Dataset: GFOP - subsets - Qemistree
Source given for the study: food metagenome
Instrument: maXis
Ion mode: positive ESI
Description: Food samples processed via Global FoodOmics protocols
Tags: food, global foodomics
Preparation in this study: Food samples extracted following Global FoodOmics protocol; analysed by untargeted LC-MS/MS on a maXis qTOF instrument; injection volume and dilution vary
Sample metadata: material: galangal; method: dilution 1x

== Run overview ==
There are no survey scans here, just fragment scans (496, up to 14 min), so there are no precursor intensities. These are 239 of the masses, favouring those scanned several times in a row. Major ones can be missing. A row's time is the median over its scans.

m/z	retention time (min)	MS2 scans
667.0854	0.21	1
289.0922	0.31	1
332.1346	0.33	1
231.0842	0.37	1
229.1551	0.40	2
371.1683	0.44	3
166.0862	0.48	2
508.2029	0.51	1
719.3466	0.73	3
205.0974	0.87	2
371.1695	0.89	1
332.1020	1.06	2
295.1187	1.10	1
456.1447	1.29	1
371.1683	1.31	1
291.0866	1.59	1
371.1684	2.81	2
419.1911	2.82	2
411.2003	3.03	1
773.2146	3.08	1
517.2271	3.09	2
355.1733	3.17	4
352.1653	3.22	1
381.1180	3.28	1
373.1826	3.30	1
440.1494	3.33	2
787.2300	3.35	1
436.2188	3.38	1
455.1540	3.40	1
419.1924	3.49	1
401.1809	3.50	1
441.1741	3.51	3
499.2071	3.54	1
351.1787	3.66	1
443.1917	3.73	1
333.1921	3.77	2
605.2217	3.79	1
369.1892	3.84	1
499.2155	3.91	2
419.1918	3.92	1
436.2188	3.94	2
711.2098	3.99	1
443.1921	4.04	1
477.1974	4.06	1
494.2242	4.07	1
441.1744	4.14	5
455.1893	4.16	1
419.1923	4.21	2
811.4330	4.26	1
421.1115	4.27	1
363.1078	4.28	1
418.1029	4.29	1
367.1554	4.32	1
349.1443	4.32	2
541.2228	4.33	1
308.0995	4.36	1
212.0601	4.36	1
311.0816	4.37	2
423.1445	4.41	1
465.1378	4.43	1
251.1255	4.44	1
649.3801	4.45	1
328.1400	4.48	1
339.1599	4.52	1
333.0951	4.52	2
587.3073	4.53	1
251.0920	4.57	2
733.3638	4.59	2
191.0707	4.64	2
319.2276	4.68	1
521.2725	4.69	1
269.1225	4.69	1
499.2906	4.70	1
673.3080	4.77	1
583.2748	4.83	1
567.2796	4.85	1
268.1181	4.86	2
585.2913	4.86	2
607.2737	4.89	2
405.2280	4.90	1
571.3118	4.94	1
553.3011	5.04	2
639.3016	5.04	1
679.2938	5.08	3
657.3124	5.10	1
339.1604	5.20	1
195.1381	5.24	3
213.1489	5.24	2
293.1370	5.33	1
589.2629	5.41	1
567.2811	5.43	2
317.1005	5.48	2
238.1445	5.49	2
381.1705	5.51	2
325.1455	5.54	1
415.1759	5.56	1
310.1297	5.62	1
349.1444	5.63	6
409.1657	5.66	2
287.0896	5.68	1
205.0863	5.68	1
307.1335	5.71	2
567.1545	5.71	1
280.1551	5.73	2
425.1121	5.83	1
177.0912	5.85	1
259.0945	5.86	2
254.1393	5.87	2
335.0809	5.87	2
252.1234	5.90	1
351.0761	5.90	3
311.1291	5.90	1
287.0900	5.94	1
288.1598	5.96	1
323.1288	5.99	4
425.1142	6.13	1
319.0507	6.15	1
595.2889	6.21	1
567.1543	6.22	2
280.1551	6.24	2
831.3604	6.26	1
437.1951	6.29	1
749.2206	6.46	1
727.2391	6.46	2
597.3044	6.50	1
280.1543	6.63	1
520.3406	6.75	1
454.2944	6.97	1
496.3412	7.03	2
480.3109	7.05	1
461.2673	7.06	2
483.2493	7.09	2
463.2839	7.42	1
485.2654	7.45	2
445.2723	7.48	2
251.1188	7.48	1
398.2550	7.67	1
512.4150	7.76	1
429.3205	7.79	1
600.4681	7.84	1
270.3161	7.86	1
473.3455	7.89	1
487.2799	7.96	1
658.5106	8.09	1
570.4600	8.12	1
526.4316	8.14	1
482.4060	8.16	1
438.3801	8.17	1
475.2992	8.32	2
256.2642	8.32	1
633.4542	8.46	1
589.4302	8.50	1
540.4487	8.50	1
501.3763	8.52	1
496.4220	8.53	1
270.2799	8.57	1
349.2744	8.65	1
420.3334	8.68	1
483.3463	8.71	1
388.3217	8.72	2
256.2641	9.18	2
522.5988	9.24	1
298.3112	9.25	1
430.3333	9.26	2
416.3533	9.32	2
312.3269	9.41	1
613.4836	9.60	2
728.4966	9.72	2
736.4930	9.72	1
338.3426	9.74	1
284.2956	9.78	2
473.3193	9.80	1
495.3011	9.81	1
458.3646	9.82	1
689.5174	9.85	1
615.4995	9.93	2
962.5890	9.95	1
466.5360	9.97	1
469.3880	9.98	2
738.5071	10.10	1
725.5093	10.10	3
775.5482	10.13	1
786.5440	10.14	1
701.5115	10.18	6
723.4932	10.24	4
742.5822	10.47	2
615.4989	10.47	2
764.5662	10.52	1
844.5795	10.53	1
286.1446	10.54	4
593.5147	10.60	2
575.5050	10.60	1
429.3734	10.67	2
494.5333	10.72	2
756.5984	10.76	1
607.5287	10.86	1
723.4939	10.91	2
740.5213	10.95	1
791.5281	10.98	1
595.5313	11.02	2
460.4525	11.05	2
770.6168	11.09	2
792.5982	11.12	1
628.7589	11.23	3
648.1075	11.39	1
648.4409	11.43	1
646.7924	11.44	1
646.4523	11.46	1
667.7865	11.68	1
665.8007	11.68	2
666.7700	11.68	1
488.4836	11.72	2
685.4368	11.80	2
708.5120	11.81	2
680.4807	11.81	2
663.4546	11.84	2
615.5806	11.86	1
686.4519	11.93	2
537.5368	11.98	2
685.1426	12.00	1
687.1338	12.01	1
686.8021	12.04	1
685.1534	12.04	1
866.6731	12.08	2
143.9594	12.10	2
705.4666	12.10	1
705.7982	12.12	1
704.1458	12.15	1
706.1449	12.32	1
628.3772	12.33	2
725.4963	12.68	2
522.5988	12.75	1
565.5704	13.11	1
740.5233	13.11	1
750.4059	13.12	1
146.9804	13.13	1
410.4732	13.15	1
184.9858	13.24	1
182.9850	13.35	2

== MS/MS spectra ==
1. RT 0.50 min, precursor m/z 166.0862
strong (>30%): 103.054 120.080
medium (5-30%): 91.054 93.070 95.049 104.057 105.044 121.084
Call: Level 2: Phenylalanine | C9H11NO2 | [M+H]+ | NC(Cc1ccccc1)C(=O)O.
Annotated peaks: m/z 120.080 C8H10N+ phenylalanine immonium; m/z 103.054 C8H7+; m/z 95.049 C6H7O+; m/z 93.070 C7H9+; m/z 91.054 C7H7+ benzyl/tropylium

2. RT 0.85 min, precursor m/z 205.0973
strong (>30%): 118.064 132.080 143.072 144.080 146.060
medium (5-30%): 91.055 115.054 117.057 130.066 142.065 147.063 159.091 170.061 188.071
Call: Level 2: Tryptophan | C11H12N2O2 | [M+H]+ | NC(Cc1c[nH]c2ccccc12)C(=O)O. (Indoles and derivatives).
Annotated peaks: m/z 188.071 C11H10NO2+; m/z 170.061 C11H8NO+; m/z 159.091 C10H11N2+ tryptophan immonium; m/z 146.060 C9H8NO+; m/z 144.080 C10H10N+; m/z 143.072 C10H9N+•; m/z 142.065 C10H8N+; m/z 132.080 C9H10N+; m/z 130.066 C9H8N+ indolylmethyl (quinolinium); m/z 118.064 C8H8N+; m/z 117.057 C8H7N+•; m/z 115.054 C9H7+; m/z 91.055 C7H7+

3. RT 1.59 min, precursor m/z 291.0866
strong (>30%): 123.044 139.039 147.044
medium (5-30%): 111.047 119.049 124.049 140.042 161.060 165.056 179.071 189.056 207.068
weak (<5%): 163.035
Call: Level 2: epicatechin | C15H14O6 | [M+H]+ | c1c(C2Oc3cc(O)cc(O)c3CC2O)ccc(O)c1O The spectrum does not separate it from 3`,4,4`,5,7-Pentahydroxyflavan (Oc1cc(O)c2c(c1)OC(c1ccc(O)c(O)c1)CC2O). Class: Flavonoids.
Annotated peaks: m/z 161.060 C10H9O2+; m/z 147.044 C9H7O2+; m/z 139.039 C7H7O3+; m/z 123.044 C7H7O2+; m/z 119.049 C8H7O+

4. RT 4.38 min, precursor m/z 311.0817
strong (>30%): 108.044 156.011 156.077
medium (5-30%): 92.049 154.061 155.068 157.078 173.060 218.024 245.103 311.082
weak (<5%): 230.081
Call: Likely Sulfadimethoxine, COc1cc(NS(=O)(=O)c2ccc(N)cc2)nc(OC)n1 (C12H14N4O4S, [M+H]+). Estimated probability 0.79. Class: Benzene and substituted derivatives.
Chance of each structure for C12H14N4O4S [M+H]+: Sulfadimethoxine, COc1cc(NS(=O)(=O)c2ccc(N)cc2)nc(OC)n1 0.79; sulphamoprine, COc1cc(OC)nc(NS(=O)(=O)c2ccc(N)cc2)n1 0.09; Sulfadoxine, COc1ncnc(NS(=O)(=O)c2ccc(N)cc2)c1OC 0.05; none of these 0.07
Annotated peaks: m/z 311.082 C12H15N4O4S+ (precursor); m/z 245.103 C12H13N4O2+; m/z 218.024 C6H8N3O4S+; m/z 156.077 C6H10N3O2+; m/z 156.011 C6H6NO2S+; m/z 154.061 C6H8N3O2+; m/z 108.044 C6H6NO+; m/z 92.049 C6H6N+

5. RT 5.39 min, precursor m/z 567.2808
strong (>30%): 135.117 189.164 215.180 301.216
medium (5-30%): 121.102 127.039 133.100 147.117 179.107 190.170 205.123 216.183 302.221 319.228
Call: [M+H]+ of C29H42O11; probably C=C1CCC2C(C)(COC3OC(COC(=O)CC(=O)O)C(O)C(O)C3O)CCCC2(C)C1CCC1=CCOC1=O or a near isomer. Estimated probability 0.70. Class: Prenol lipids.
Chance of each structure for C29H42O11 [M+H]+: C=C1CCC2C(C)(COC3OC(COC(=O)CC(=O)O)C(O)C(O)C3O)CCCC2(C)C1CCC1=CCOC1=O 0.15; none of these 0.85
Annotated peaks: m/z 301.216 C20H29O2+; m/z 215.180 C16H23+; m/z 189.164 C14H21+; m/z 179.107 C11H15O2+; m/z 147.117 C11H15+; m/z 135.117 C10H15+; m/z 133.100 C10H13+; m/z 127.039 C6H7O3+; m/z 121.102 C9H13+

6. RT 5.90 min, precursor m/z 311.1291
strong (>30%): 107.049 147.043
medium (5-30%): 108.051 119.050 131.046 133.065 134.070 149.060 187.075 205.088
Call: [M+H]+ of C19H18O4; best candidate, uncertain: 5-hydroxy-1,7-bis(4-hydroxyphenyl)hepta-4,6-dien-3-one, O=C(C=C(O)C=Cc1ccc(O)cc1)CCc1ccc(O)cc1. Estimated probability 0.67. Class: Diarylheptanoids.
Chance of each structure for C19H18O4 [M+H]+: 5-hydroxy-1,7-bis(4-hydroxyphenyl)hepta-4,6-dien-3-one, O=C(C=C(O)C=Cc1ccc(O)cc1)CCc1ccc(O)cc1 0.67; O=C1C=C(c2ccc(O)cc2)OC(CCc2ccc(O)cc2)C1 0.05; none of these 0.28
Annotated peaks: m/z 187.075 C12H11O2+; m/z 149.060 C9H9O2+; m/z 147.043 C9H7O2+; m/z 133.065 C9H9O+; m/z 119.050 C8H7O+; m/z 107.049 C7H7O+

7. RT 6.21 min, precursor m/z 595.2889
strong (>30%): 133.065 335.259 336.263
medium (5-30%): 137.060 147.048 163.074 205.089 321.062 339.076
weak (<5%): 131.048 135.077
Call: Probably LPI 18:3, C27H47O12P, as [M+H]+. Another ion of the same compound would help confirm this. Estimated probability 0.78.
Annotated peaks: m/z 335.259 C21H35O3+; m/z 137.060 C8H9O2+; m/z 133.065 C9H9O+; m/z 131.048 C9H7O+

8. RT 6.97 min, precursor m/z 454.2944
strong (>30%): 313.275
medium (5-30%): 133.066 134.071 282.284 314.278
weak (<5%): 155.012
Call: [M+H]+ of LPE 16:0, C21H44NO7P (rule-based lipid annotation).

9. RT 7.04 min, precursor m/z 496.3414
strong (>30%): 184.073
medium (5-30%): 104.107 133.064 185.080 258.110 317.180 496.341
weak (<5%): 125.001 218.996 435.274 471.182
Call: Fragments are those of a lysophosphatidylcholine. Mass fits LPC 16:0, C24H50NO7P, as [M+H]+.
Annotated peaks: m/z 496.341 C24H51NO7P+ (precursor); m/z 258.110 C8H21NO6P+; m/z 185.080 C9H13O4+; m/z 184.073 C5H15NO4P+; m/z 133.064 C9H9O+; m/z 104.107 C5H14NO+

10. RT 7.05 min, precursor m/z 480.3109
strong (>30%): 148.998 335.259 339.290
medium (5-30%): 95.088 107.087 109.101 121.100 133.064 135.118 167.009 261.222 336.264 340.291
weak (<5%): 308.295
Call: [M+H]+ of LPE 18:1, C23H46NO7P (rule-based lipid annotation).
Annotated peaks: m/z 339.290 C21H39O3+; m/z 335.259 C21H35O3+; m/z 308.295 C20H38NO+; m/z 261.222 C18H29O+; m/z 167.009 C4H8O5P+; m/z 133.064 C9H9O+; m/z 109.101 C8H13+

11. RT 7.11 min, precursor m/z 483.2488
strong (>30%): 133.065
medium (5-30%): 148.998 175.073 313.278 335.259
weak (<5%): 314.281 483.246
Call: Tentatively CCC=CCC=CCC=CCCCCCCCC(=O)OCC(O)COP(=O)(O)OCC or a related isomer (C23H41O7P, [M+Na]+). Another ion of the same compound would help confirm this. Estimated probability 0.52.
Annotated peaks: m/z 483.246 C23H41NaO7P+ (precursor); m/z 335.259 C21H35O3+; m/z 175.073 C9H12NaO2+; m/z 133.065 C9H9O+

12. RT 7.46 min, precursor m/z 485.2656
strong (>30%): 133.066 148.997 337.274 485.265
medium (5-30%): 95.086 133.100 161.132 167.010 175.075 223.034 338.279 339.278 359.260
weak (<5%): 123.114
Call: Tentatively CCCCCC=CCC=CCCCCCCCC(=O)OCC(O)COP(=O)(O)OCC or a related isomer (C23H43O7P, [M+Na]+). Estimated probability 0.52. Class: Glycerophospholipids.
Chance of each structure for C23H43O7P [M+Na]+: CCCCCC=CCC=CCCCCCCCC(=O)OCC(O)COP(=O)(O)OCC 0.35; CCCCCC=CCC=CCCCCCCCC(=O)OCC(O)COP(=O)(OC)OC (in silico) 0.07; none of these 0.58
Annotated peaks: m/z 485.265 C23H43NaO7P+ (precursor); m/z 337.274 C21H37O3+; m/z 223.034 C5H13NaO6P+; m/z 175.075 C11H11O2+; m/z 161.132 C12H17+; m/z 148.997 C2H7NaO4P+; m/z 133.100 C10H13+; m/z 95.086 C7H11+

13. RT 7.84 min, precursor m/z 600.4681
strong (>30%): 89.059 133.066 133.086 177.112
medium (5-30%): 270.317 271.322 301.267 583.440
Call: Tentatively Polidocanol, CCCCCCCCCCCCOCCOCCOCCOCCOCCOCCOCCOCCOCCO or a related isomer (C30H62O10, [M+NH4]+). Estimated probability 0.64. Class: Organooxygen compounds.
Annotated peaks: m/z 583.440 C30H63O10+; m/z 177.112 C8H17O4+; m/z 133.086 C6H13O3+; m/z 89.059 C4H9O2+

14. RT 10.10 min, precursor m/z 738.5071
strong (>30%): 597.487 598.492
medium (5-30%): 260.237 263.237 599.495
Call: Lipid: PE 36:5 (C41H72NO8P, [M+H]+).
Annotated peaks: m/z 597.487 C39H65O4+; m/z 263.237 C18H31O+; m/z 260.237 C18H30N+

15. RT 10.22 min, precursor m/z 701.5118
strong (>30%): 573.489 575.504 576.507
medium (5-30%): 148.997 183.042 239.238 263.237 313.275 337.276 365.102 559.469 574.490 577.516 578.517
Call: Tentatively 1-palmitoyl-2-linoleoyl-glycero-3-phosphoethanol, CCCCCC=CCC=CCCCCCCCC(=O)OC(COC(=O)CCCCCCCCCCCCCCC)COP(=O)(O)OCC or a related isomer (C39H73O8P, [M+H]+). Estimated probability 0.54.
Annotated peaks: m/z 575.504 C37H67O4+; m/z 573.489 C37H65O4+; m/z 559.469 C36H63O4+; m/z 263.237 C18H31O+; m/z 183.042 C5H12O5P+

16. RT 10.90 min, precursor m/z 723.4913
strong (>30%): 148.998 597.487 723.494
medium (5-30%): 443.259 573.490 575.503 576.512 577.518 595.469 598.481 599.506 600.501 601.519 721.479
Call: Tentatively CCCCCC=CCC=CCCCCCCCC(=O)OCC(COP(=O)(O)OCC)OC(=O)CCCCCCCCCCCCCCC or a related isomer (C39H73O8P, [M+Na]+). Estimated probability 0.52. Class: Glycerophospholipids.
Annotated peaks: m/z 723.494 C39H73NaO8P+ (precursor); m/z 577.518 C37H69O4+; m/z 575.503 C37H67O4+; m/z 148.998 C2H7NaO4P+

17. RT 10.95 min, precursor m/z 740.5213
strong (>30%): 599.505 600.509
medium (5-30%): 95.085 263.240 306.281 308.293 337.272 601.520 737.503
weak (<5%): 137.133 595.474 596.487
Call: [M+H]+ of PE 36:4, C41H74NO8P (rule-based lipid annotation).
Annotated peaks: m/z 601.520 C39H69O4+; m/z 600.509 C35H71NO4P+; m/z 308.293 C20H38NO+; m/z 95.085 C7H11+

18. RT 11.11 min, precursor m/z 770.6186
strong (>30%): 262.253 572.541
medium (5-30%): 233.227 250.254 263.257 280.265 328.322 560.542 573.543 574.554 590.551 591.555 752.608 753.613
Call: [M+H]+ of HexCer 38:2;O3, C44H83NO9. Estimated probability 0.99.
Annotated peaks: m/z 590.551 C38H72NO3+; m/z 574.554 C38H72NO2+; m/z 573.543 C35H73O5+; m/z 572.541 C38H70NO2+; m/z 262.253 C18H32N+; m/z 233.227 C17H29+

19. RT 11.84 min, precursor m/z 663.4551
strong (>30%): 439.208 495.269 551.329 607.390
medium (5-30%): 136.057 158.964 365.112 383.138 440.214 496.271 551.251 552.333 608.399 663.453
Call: [M+H]+ of Tris(2,4-di-tert-butylphenyl)phosphate (C42H63O4P); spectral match. CC(C)(C)c1ccc(OP(=O)(Oc2ccc(C(C)(C)C)cc2C(C)(C)C)Oc2ccc(C(C)(C)C)cc2C(C)(C)C)c(C(C)(C)C)c1.
Annotated peaks: m/z 663.453 C42H64O4P+ (precursor); m/z 608.399 C38H57O4P+•; m/z 607.390 C38H56O4P+; m/z 551.329 C34H48O4P+

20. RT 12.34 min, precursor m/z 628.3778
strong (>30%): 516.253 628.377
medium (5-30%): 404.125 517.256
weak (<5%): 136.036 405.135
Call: Likely Bemotrizinol, CCCCC(CC)COc1ccc(-c2nc(-c3ccc(OC)cc3)nc(-c3ccc(OCC(CC)CCCC)cc3O)n2)c(O)c1 (C38H49N3O5, [M+H]+).

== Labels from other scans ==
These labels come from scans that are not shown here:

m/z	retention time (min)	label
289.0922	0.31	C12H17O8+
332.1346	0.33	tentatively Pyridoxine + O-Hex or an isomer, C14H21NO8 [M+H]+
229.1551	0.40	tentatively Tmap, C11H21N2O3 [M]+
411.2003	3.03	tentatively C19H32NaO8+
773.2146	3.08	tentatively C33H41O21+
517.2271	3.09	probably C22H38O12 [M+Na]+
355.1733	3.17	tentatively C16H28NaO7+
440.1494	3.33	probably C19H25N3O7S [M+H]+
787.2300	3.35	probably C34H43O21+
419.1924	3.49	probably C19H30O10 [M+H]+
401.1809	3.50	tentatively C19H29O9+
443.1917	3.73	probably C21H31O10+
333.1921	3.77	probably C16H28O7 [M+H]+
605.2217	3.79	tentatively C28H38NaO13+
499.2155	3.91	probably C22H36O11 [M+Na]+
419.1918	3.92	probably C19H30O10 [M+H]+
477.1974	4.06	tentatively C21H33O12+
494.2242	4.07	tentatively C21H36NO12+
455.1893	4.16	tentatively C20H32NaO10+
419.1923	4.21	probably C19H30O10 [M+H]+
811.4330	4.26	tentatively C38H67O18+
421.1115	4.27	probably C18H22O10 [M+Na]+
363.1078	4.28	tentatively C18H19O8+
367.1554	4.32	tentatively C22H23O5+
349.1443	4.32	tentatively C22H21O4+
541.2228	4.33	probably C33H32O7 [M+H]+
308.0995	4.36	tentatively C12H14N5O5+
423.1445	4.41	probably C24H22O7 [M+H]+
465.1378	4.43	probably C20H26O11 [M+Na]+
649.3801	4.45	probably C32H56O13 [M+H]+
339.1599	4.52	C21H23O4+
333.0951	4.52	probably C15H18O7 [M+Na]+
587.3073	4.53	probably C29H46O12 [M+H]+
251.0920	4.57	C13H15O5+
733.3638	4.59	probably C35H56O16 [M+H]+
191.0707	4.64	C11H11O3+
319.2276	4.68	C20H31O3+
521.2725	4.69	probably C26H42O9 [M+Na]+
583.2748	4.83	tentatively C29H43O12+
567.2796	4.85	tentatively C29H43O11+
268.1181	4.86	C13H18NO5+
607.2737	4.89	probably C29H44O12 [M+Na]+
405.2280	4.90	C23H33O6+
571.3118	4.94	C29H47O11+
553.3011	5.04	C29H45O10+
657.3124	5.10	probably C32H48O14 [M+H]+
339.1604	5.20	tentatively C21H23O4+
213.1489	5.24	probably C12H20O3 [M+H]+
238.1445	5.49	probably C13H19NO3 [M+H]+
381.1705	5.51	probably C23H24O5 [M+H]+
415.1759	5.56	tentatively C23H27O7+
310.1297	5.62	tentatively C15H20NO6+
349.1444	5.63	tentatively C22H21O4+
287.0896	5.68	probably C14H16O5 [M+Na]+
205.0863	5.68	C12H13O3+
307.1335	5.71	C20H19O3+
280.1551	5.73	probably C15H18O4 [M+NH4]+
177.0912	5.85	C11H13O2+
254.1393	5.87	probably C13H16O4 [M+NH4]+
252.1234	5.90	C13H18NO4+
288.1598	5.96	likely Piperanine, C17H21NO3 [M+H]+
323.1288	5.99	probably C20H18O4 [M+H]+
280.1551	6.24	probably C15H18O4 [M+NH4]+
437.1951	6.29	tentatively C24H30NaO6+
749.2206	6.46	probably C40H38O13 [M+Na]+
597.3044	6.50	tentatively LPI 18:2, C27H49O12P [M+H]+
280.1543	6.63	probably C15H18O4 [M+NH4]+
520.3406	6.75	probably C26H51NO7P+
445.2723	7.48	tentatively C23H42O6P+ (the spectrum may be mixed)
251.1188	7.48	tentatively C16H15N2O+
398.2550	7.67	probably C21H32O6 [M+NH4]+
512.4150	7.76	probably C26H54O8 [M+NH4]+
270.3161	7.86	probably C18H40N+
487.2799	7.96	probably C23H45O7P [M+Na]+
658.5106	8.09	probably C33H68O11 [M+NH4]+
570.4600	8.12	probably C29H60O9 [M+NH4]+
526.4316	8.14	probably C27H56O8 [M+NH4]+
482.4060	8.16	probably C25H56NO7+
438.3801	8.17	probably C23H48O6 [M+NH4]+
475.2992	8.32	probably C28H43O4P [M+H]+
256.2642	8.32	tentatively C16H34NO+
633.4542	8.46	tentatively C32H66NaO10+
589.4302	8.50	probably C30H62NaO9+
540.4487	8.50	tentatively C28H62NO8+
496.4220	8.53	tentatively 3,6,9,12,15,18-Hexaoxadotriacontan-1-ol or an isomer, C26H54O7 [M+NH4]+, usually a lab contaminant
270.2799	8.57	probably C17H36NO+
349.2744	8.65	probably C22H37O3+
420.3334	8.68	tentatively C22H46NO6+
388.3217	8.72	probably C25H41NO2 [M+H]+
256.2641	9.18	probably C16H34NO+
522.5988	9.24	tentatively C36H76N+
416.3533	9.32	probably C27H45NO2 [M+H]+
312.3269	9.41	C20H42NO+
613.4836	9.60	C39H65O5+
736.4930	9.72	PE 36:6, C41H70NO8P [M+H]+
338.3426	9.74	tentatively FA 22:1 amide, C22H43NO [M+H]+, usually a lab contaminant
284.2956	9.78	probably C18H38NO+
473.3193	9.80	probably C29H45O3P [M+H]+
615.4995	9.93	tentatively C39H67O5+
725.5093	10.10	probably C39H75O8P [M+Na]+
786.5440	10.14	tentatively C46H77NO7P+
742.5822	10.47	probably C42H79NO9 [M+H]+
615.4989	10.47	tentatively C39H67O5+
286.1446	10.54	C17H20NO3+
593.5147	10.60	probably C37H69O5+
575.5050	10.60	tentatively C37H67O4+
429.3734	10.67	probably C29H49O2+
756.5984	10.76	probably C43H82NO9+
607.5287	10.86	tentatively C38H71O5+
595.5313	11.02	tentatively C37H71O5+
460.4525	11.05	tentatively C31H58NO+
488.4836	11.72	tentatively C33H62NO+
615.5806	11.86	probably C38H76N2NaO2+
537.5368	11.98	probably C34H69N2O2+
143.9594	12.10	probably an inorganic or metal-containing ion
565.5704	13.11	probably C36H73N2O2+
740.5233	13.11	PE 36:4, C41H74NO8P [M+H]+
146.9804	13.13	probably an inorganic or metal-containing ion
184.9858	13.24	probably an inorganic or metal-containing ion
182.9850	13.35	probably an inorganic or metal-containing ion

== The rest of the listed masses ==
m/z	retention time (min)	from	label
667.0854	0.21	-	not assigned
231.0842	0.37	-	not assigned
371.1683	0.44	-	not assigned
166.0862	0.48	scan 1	putatively Phenylalanine, C9H11NO2 [M+H]+
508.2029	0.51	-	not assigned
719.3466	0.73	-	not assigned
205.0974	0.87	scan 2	putatively Tryptophan, C11H12N2O2 [M+H]+
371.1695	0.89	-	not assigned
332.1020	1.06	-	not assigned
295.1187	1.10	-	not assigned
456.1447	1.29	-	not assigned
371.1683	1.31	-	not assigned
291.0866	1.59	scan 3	putatively epicatechin or an isomer, C15H14O6 [M+H]+
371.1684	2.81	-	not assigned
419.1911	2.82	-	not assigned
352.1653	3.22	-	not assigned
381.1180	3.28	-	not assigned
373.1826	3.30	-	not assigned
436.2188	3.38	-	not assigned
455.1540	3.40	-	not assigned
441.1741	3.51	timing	probably [M+Na]+ of the molecule that gives 419.1924 (C19H30O10)
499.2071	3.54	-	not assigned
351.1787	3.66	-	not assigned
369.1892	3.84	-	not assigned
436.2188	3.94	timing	probably [M+NH4]+ of the molecule that gives 419.1918 (C19H30O10)
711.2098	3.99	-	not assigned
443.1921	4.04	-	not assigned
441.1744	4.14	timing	probably [M+Na]+ of the molecule that gives 419.1923 (C19H30O10)
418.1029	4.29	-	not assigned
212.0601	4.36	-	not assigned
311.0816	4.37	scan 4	likely Sulfadimethoxine, C12H14N4O4S [M+H]+, often an added standard
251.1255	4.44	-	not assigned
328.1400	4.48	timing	probably [M+NH4]+ of the molecule that gives 333.0951 (C15H18O7)
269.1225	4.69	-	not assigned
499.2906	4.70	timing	probably [M+H]+ of the molecule that gives 521.2725 (C26H42O9)
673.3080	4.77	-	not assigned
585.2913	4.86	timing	probably [M+H]+ of the molecule that gives 607.2737 (C29H44O12)
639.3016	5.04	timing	probably [M+H-H2O]+ of the molecule that gives 657.3124 (C32H48O14)
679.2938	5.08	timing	probably [M+Na]+ of the molecule that gives 657.3124 (C32H48O14)
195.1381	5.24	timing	probably [M+H-H2O]+ of the molecule that gives 213.1489 (C12H20O3)
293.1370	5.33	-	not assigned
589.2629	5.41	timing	probably [M+Na]+ of the molecule that gives 567.2811 (C29H42O11)
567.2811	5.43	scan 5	likely C=C1CCC2C(C)(COC3OC(COC(=O)CC(=O)O)C(O)C(O)C3O)CCCC2(C)C1CCC1=CCOC1=O or an isomer, C29H42O11 [M+H]+
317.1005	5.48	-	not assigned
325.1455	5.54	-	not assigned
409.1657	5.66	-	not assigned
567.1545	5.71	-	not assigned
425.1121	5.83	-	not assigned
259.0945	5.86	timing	probably [M+Na]+ of the molecule that gives 254.1393 (C13H16O4)
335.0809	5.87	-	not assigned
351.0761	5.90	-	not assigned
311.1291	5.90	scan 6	tentatively 5-hydroxy-1,7-bis(4-hydroxyphenyl)hepta-4,6-dien-3-one, C19H18O4 [M+H]+
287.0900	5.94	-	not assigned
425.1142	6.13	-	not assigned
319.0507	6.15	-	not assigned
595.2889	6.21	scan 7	likely LPI 18:3, C27H47O12P [M+H]+
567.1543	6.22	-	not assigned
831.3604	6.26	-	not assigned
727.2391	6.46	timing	probably [M+H]+ of the molecule that gives 749.2206 (C40H38O13)
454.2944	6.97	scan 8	LPE 16:0, C21H44NO7P [M+H]+
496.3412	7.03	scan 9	LPC 16:0, C24H50NO7P [M+H]+
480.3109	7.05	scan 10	LPE 18:1, C23H46NO7P [M+H]+
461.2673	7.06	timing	probably [M+H]+ of the molecule that gives 483.2493 (tentatively CCC=CCC=CCC=CCCCCCCCC(=O)OCC(O)COP(=O)(O)OCC or an isomer)
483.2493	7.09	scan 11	tentatively CCC=CCC=CCC=CCCCCCCCC(=O)OCC(O)COP(=O)(O)OCC or an isomer, C23H41O7P [M+Na]+
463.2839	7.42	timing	probably [M+H]+ of the molecule that gives 485.2654 (tentatively CCCCCC=CCC=CCCCCCCCC(=O)OCC(O)COP(=O)(O)OCC or an isomer)
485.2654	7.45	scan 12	tentatively CCCCCC=CCC=CCCCCCCCC(=O)OCC(O)COP(=O)(O)OCC or an isomer, C23H43O7P [M+Na]+
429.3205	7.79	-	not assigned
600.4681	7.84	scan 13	tentatively Polidocanol or an isomer, C30H62O10 [M+NH4]+, usually a lab contaminant
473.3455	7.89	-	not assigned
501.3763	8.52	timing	probably [M+Na]+ of the molecule that gives 496.4220 (tentatively 3,6,9,12,15,18-Hexaoxadotriacontan-1-ol or an isomer), usually a lab contaminant
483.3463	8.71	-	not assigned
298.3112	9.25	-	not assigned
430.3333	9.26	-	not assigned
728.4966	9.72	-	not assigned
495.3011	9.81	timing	probably [M+Na]+ of the molecule that gives 473.3193 (C29H45O3P)
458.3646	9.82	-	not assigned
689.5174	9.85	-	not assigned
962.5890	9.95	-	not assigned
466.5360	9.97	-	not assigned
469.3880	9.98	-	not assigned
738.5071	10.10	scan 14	PE 36:5, C41H72NO8P [M+H]+
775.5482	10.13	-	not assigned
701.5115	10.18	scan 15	tentatively 1-palmitoyl-2-linoleoyl-glycero-3-phosphoethanol or an isomer, C39H73O8P [M+H]+
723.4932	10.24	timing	probably [M+Na]+ of the molecule that gives 701.5115 (C39H73O8P)
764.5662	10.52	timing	probably [M+Na]+ of the molecule that gives 742.5822 (C42H79NO9)
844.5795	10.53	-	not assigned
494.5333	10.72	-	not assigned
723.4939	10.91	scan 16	tentatively CCCCCC=CCC=CCCCCCCCC(=O)OCC(COP(=O)(O)OCC)OC(=O)CCCCCCCCCCCCCCC or an isomer, C39H73O8P [M+Na]+
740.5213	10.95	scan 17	PE 36:4, C41H74NO8P [M+H]+
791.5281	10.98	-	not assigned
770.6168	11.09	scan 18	HexCer 38:2;O3, C44H83NO9 [M+H]+
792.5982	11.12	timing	probably [M+Na]+ of the molecule that gives 770.6168 (HexCer 38:2;O3)
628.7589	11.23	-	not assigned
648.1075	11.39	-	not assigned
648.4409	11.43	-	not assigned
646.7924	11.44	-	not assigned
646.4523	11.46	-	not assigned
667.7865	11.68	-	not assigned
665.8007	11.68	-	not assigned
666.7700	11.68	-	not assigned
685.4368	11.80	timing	probably [M+Na]+ of the molecule that gives 663.4546 (putatively Tris(2,4-di-tert-butylphenyl)phosphate), usually a lab contaminant
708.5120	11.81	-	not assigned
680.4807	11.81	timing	probably [M+NH4]+ of the molecule that gives 663.4546 (putatively Tris(2,4-di-tert-butylphenyl)phosphate), usually a lab contaminant
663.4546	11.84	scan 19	putatively Tris(2,4-di-tert-butylphenyl)phosphate, C42H63O4P [M+H]+, usually a lab contaminant
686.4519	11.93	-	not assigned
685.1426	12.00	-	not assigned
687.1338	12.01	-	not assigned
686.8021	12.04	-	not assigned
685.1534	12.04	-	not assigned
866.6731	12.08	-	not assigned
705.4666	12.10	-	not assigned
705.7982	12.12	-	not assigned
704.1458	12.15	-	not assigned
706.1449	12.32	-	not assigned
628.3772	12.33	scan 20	likely Bemotrizinol, C38H49N3O5 [M+H]+, usually a lab contaminant
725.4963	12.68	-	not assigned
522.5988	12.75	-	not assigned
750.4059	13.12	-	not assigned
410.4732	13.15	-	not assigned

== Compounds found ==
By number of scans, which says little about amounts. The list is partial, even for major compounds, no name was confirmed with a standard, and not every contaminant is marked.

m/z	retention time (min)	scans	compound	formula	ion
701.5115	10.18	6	tentatively 1-palmitoyl-2-linoleoyl-glycero-3-phosphoethanol or an isomer	C39H73O8P	[M+H]+
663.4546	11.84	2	putatively Tris(2,4-di-tert-butylphenyl)phosphate, usually a lab contaminant	C42H63O4P	[M+H]+
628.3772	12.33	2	likely Bemotrizinol, usually a lab contaminant	C38H49N3O5	[M+H]+
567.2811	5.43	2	likely C=C1CCC2C(C)(COC3OC(COC(=O)CC(=O)O)C(O)C(O)C3O)CCCC2(C)C1CCC1=CCOC1=O or an isomer	C29H42O11	[M+H]+
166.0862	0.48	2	putatively Phenylalanine	C9H11NO2	[M+H]+
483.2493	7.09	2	tentatively CCC=CCC=CCC=CCCCCCCCC(=O)OCC(O)COP(=O)(O)OCC or an isomer	C23H41O7P	[M+Na]+
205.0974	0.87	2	putatively Tryptophan	C11H12N2O2	[M+H]+
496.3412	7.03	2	LPC 16:0	C24H50NO7P	[M+H]+
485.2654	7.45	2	tentatively CCCCCC=CCC=CCCCCCCCC(=O)OCC(O)COP(=O)(O)OCC or an isomer	C23H43O7P	[M+Na]+
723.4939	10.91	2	tentatively CCCCCC=CCC=CCCCCCCCC(=O)OCC(COP(=O)(O)OCC)OC(=O)CCCCCCCCCCCCCCC or an isomer	C39H73O8P	[M+Na]+
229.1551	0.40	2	tentatively Tmap	C11H21N2O3	[M]+
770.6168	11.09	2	HexCer 38:2;O3	C44H83NO9	[M+H]+
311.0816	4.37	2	likely Sulfadimethoxine, often an added standard	C12H14N4O4S	[M+H]+
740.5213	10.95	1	PE 36:4	C41H74NO8P	[M+H]+
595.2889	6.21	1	likely LPI 18:3	C27H47O12P	[M+H]+
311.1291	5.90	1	tentatively 5-hydroxy-1,7-bis(4-hydroxyphenyl)hepta-4,6-dien-3-one	C19H18O4	[M+H]+
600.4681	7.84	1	tentatively Polidocanol or an isomer, usually a lab contaminant	C30H62O10	[M+NH4]+
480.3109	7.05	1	LPE 18:1	C23H46NO7P	[M+H]+
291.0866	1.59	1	putatively epicatechin or an isomer	C15H14O6	[M+H]+
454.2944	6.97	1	LPE 16:0	C21H44NO7P	[M+H]+
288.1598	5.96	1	likely Piperanine	C17H21NO3	[M+H]+
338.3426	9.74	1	tentatively FA 22:1 amide, usually a lab contaminant	C22H43NO	[M+H]+
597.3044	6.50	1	tentatively LPI 18:2	C27H49O12P	[M+H]+
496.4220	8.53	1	tentatively 3,6,9,12,15,18-Hexaoxadotriacontan-1-ol or an isomer, usually a lab contaminant	C26H54O7	[M+NH4]+
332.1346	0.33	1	tentatively Pyridoxine + O-Hex or an isomer	C14H21NO8	[M+H]+
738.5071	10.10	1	PE 36:5	C41H72NO8P	[M+H]+
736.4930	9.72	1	PE 36:6	C41H70NO8P	[M+H]+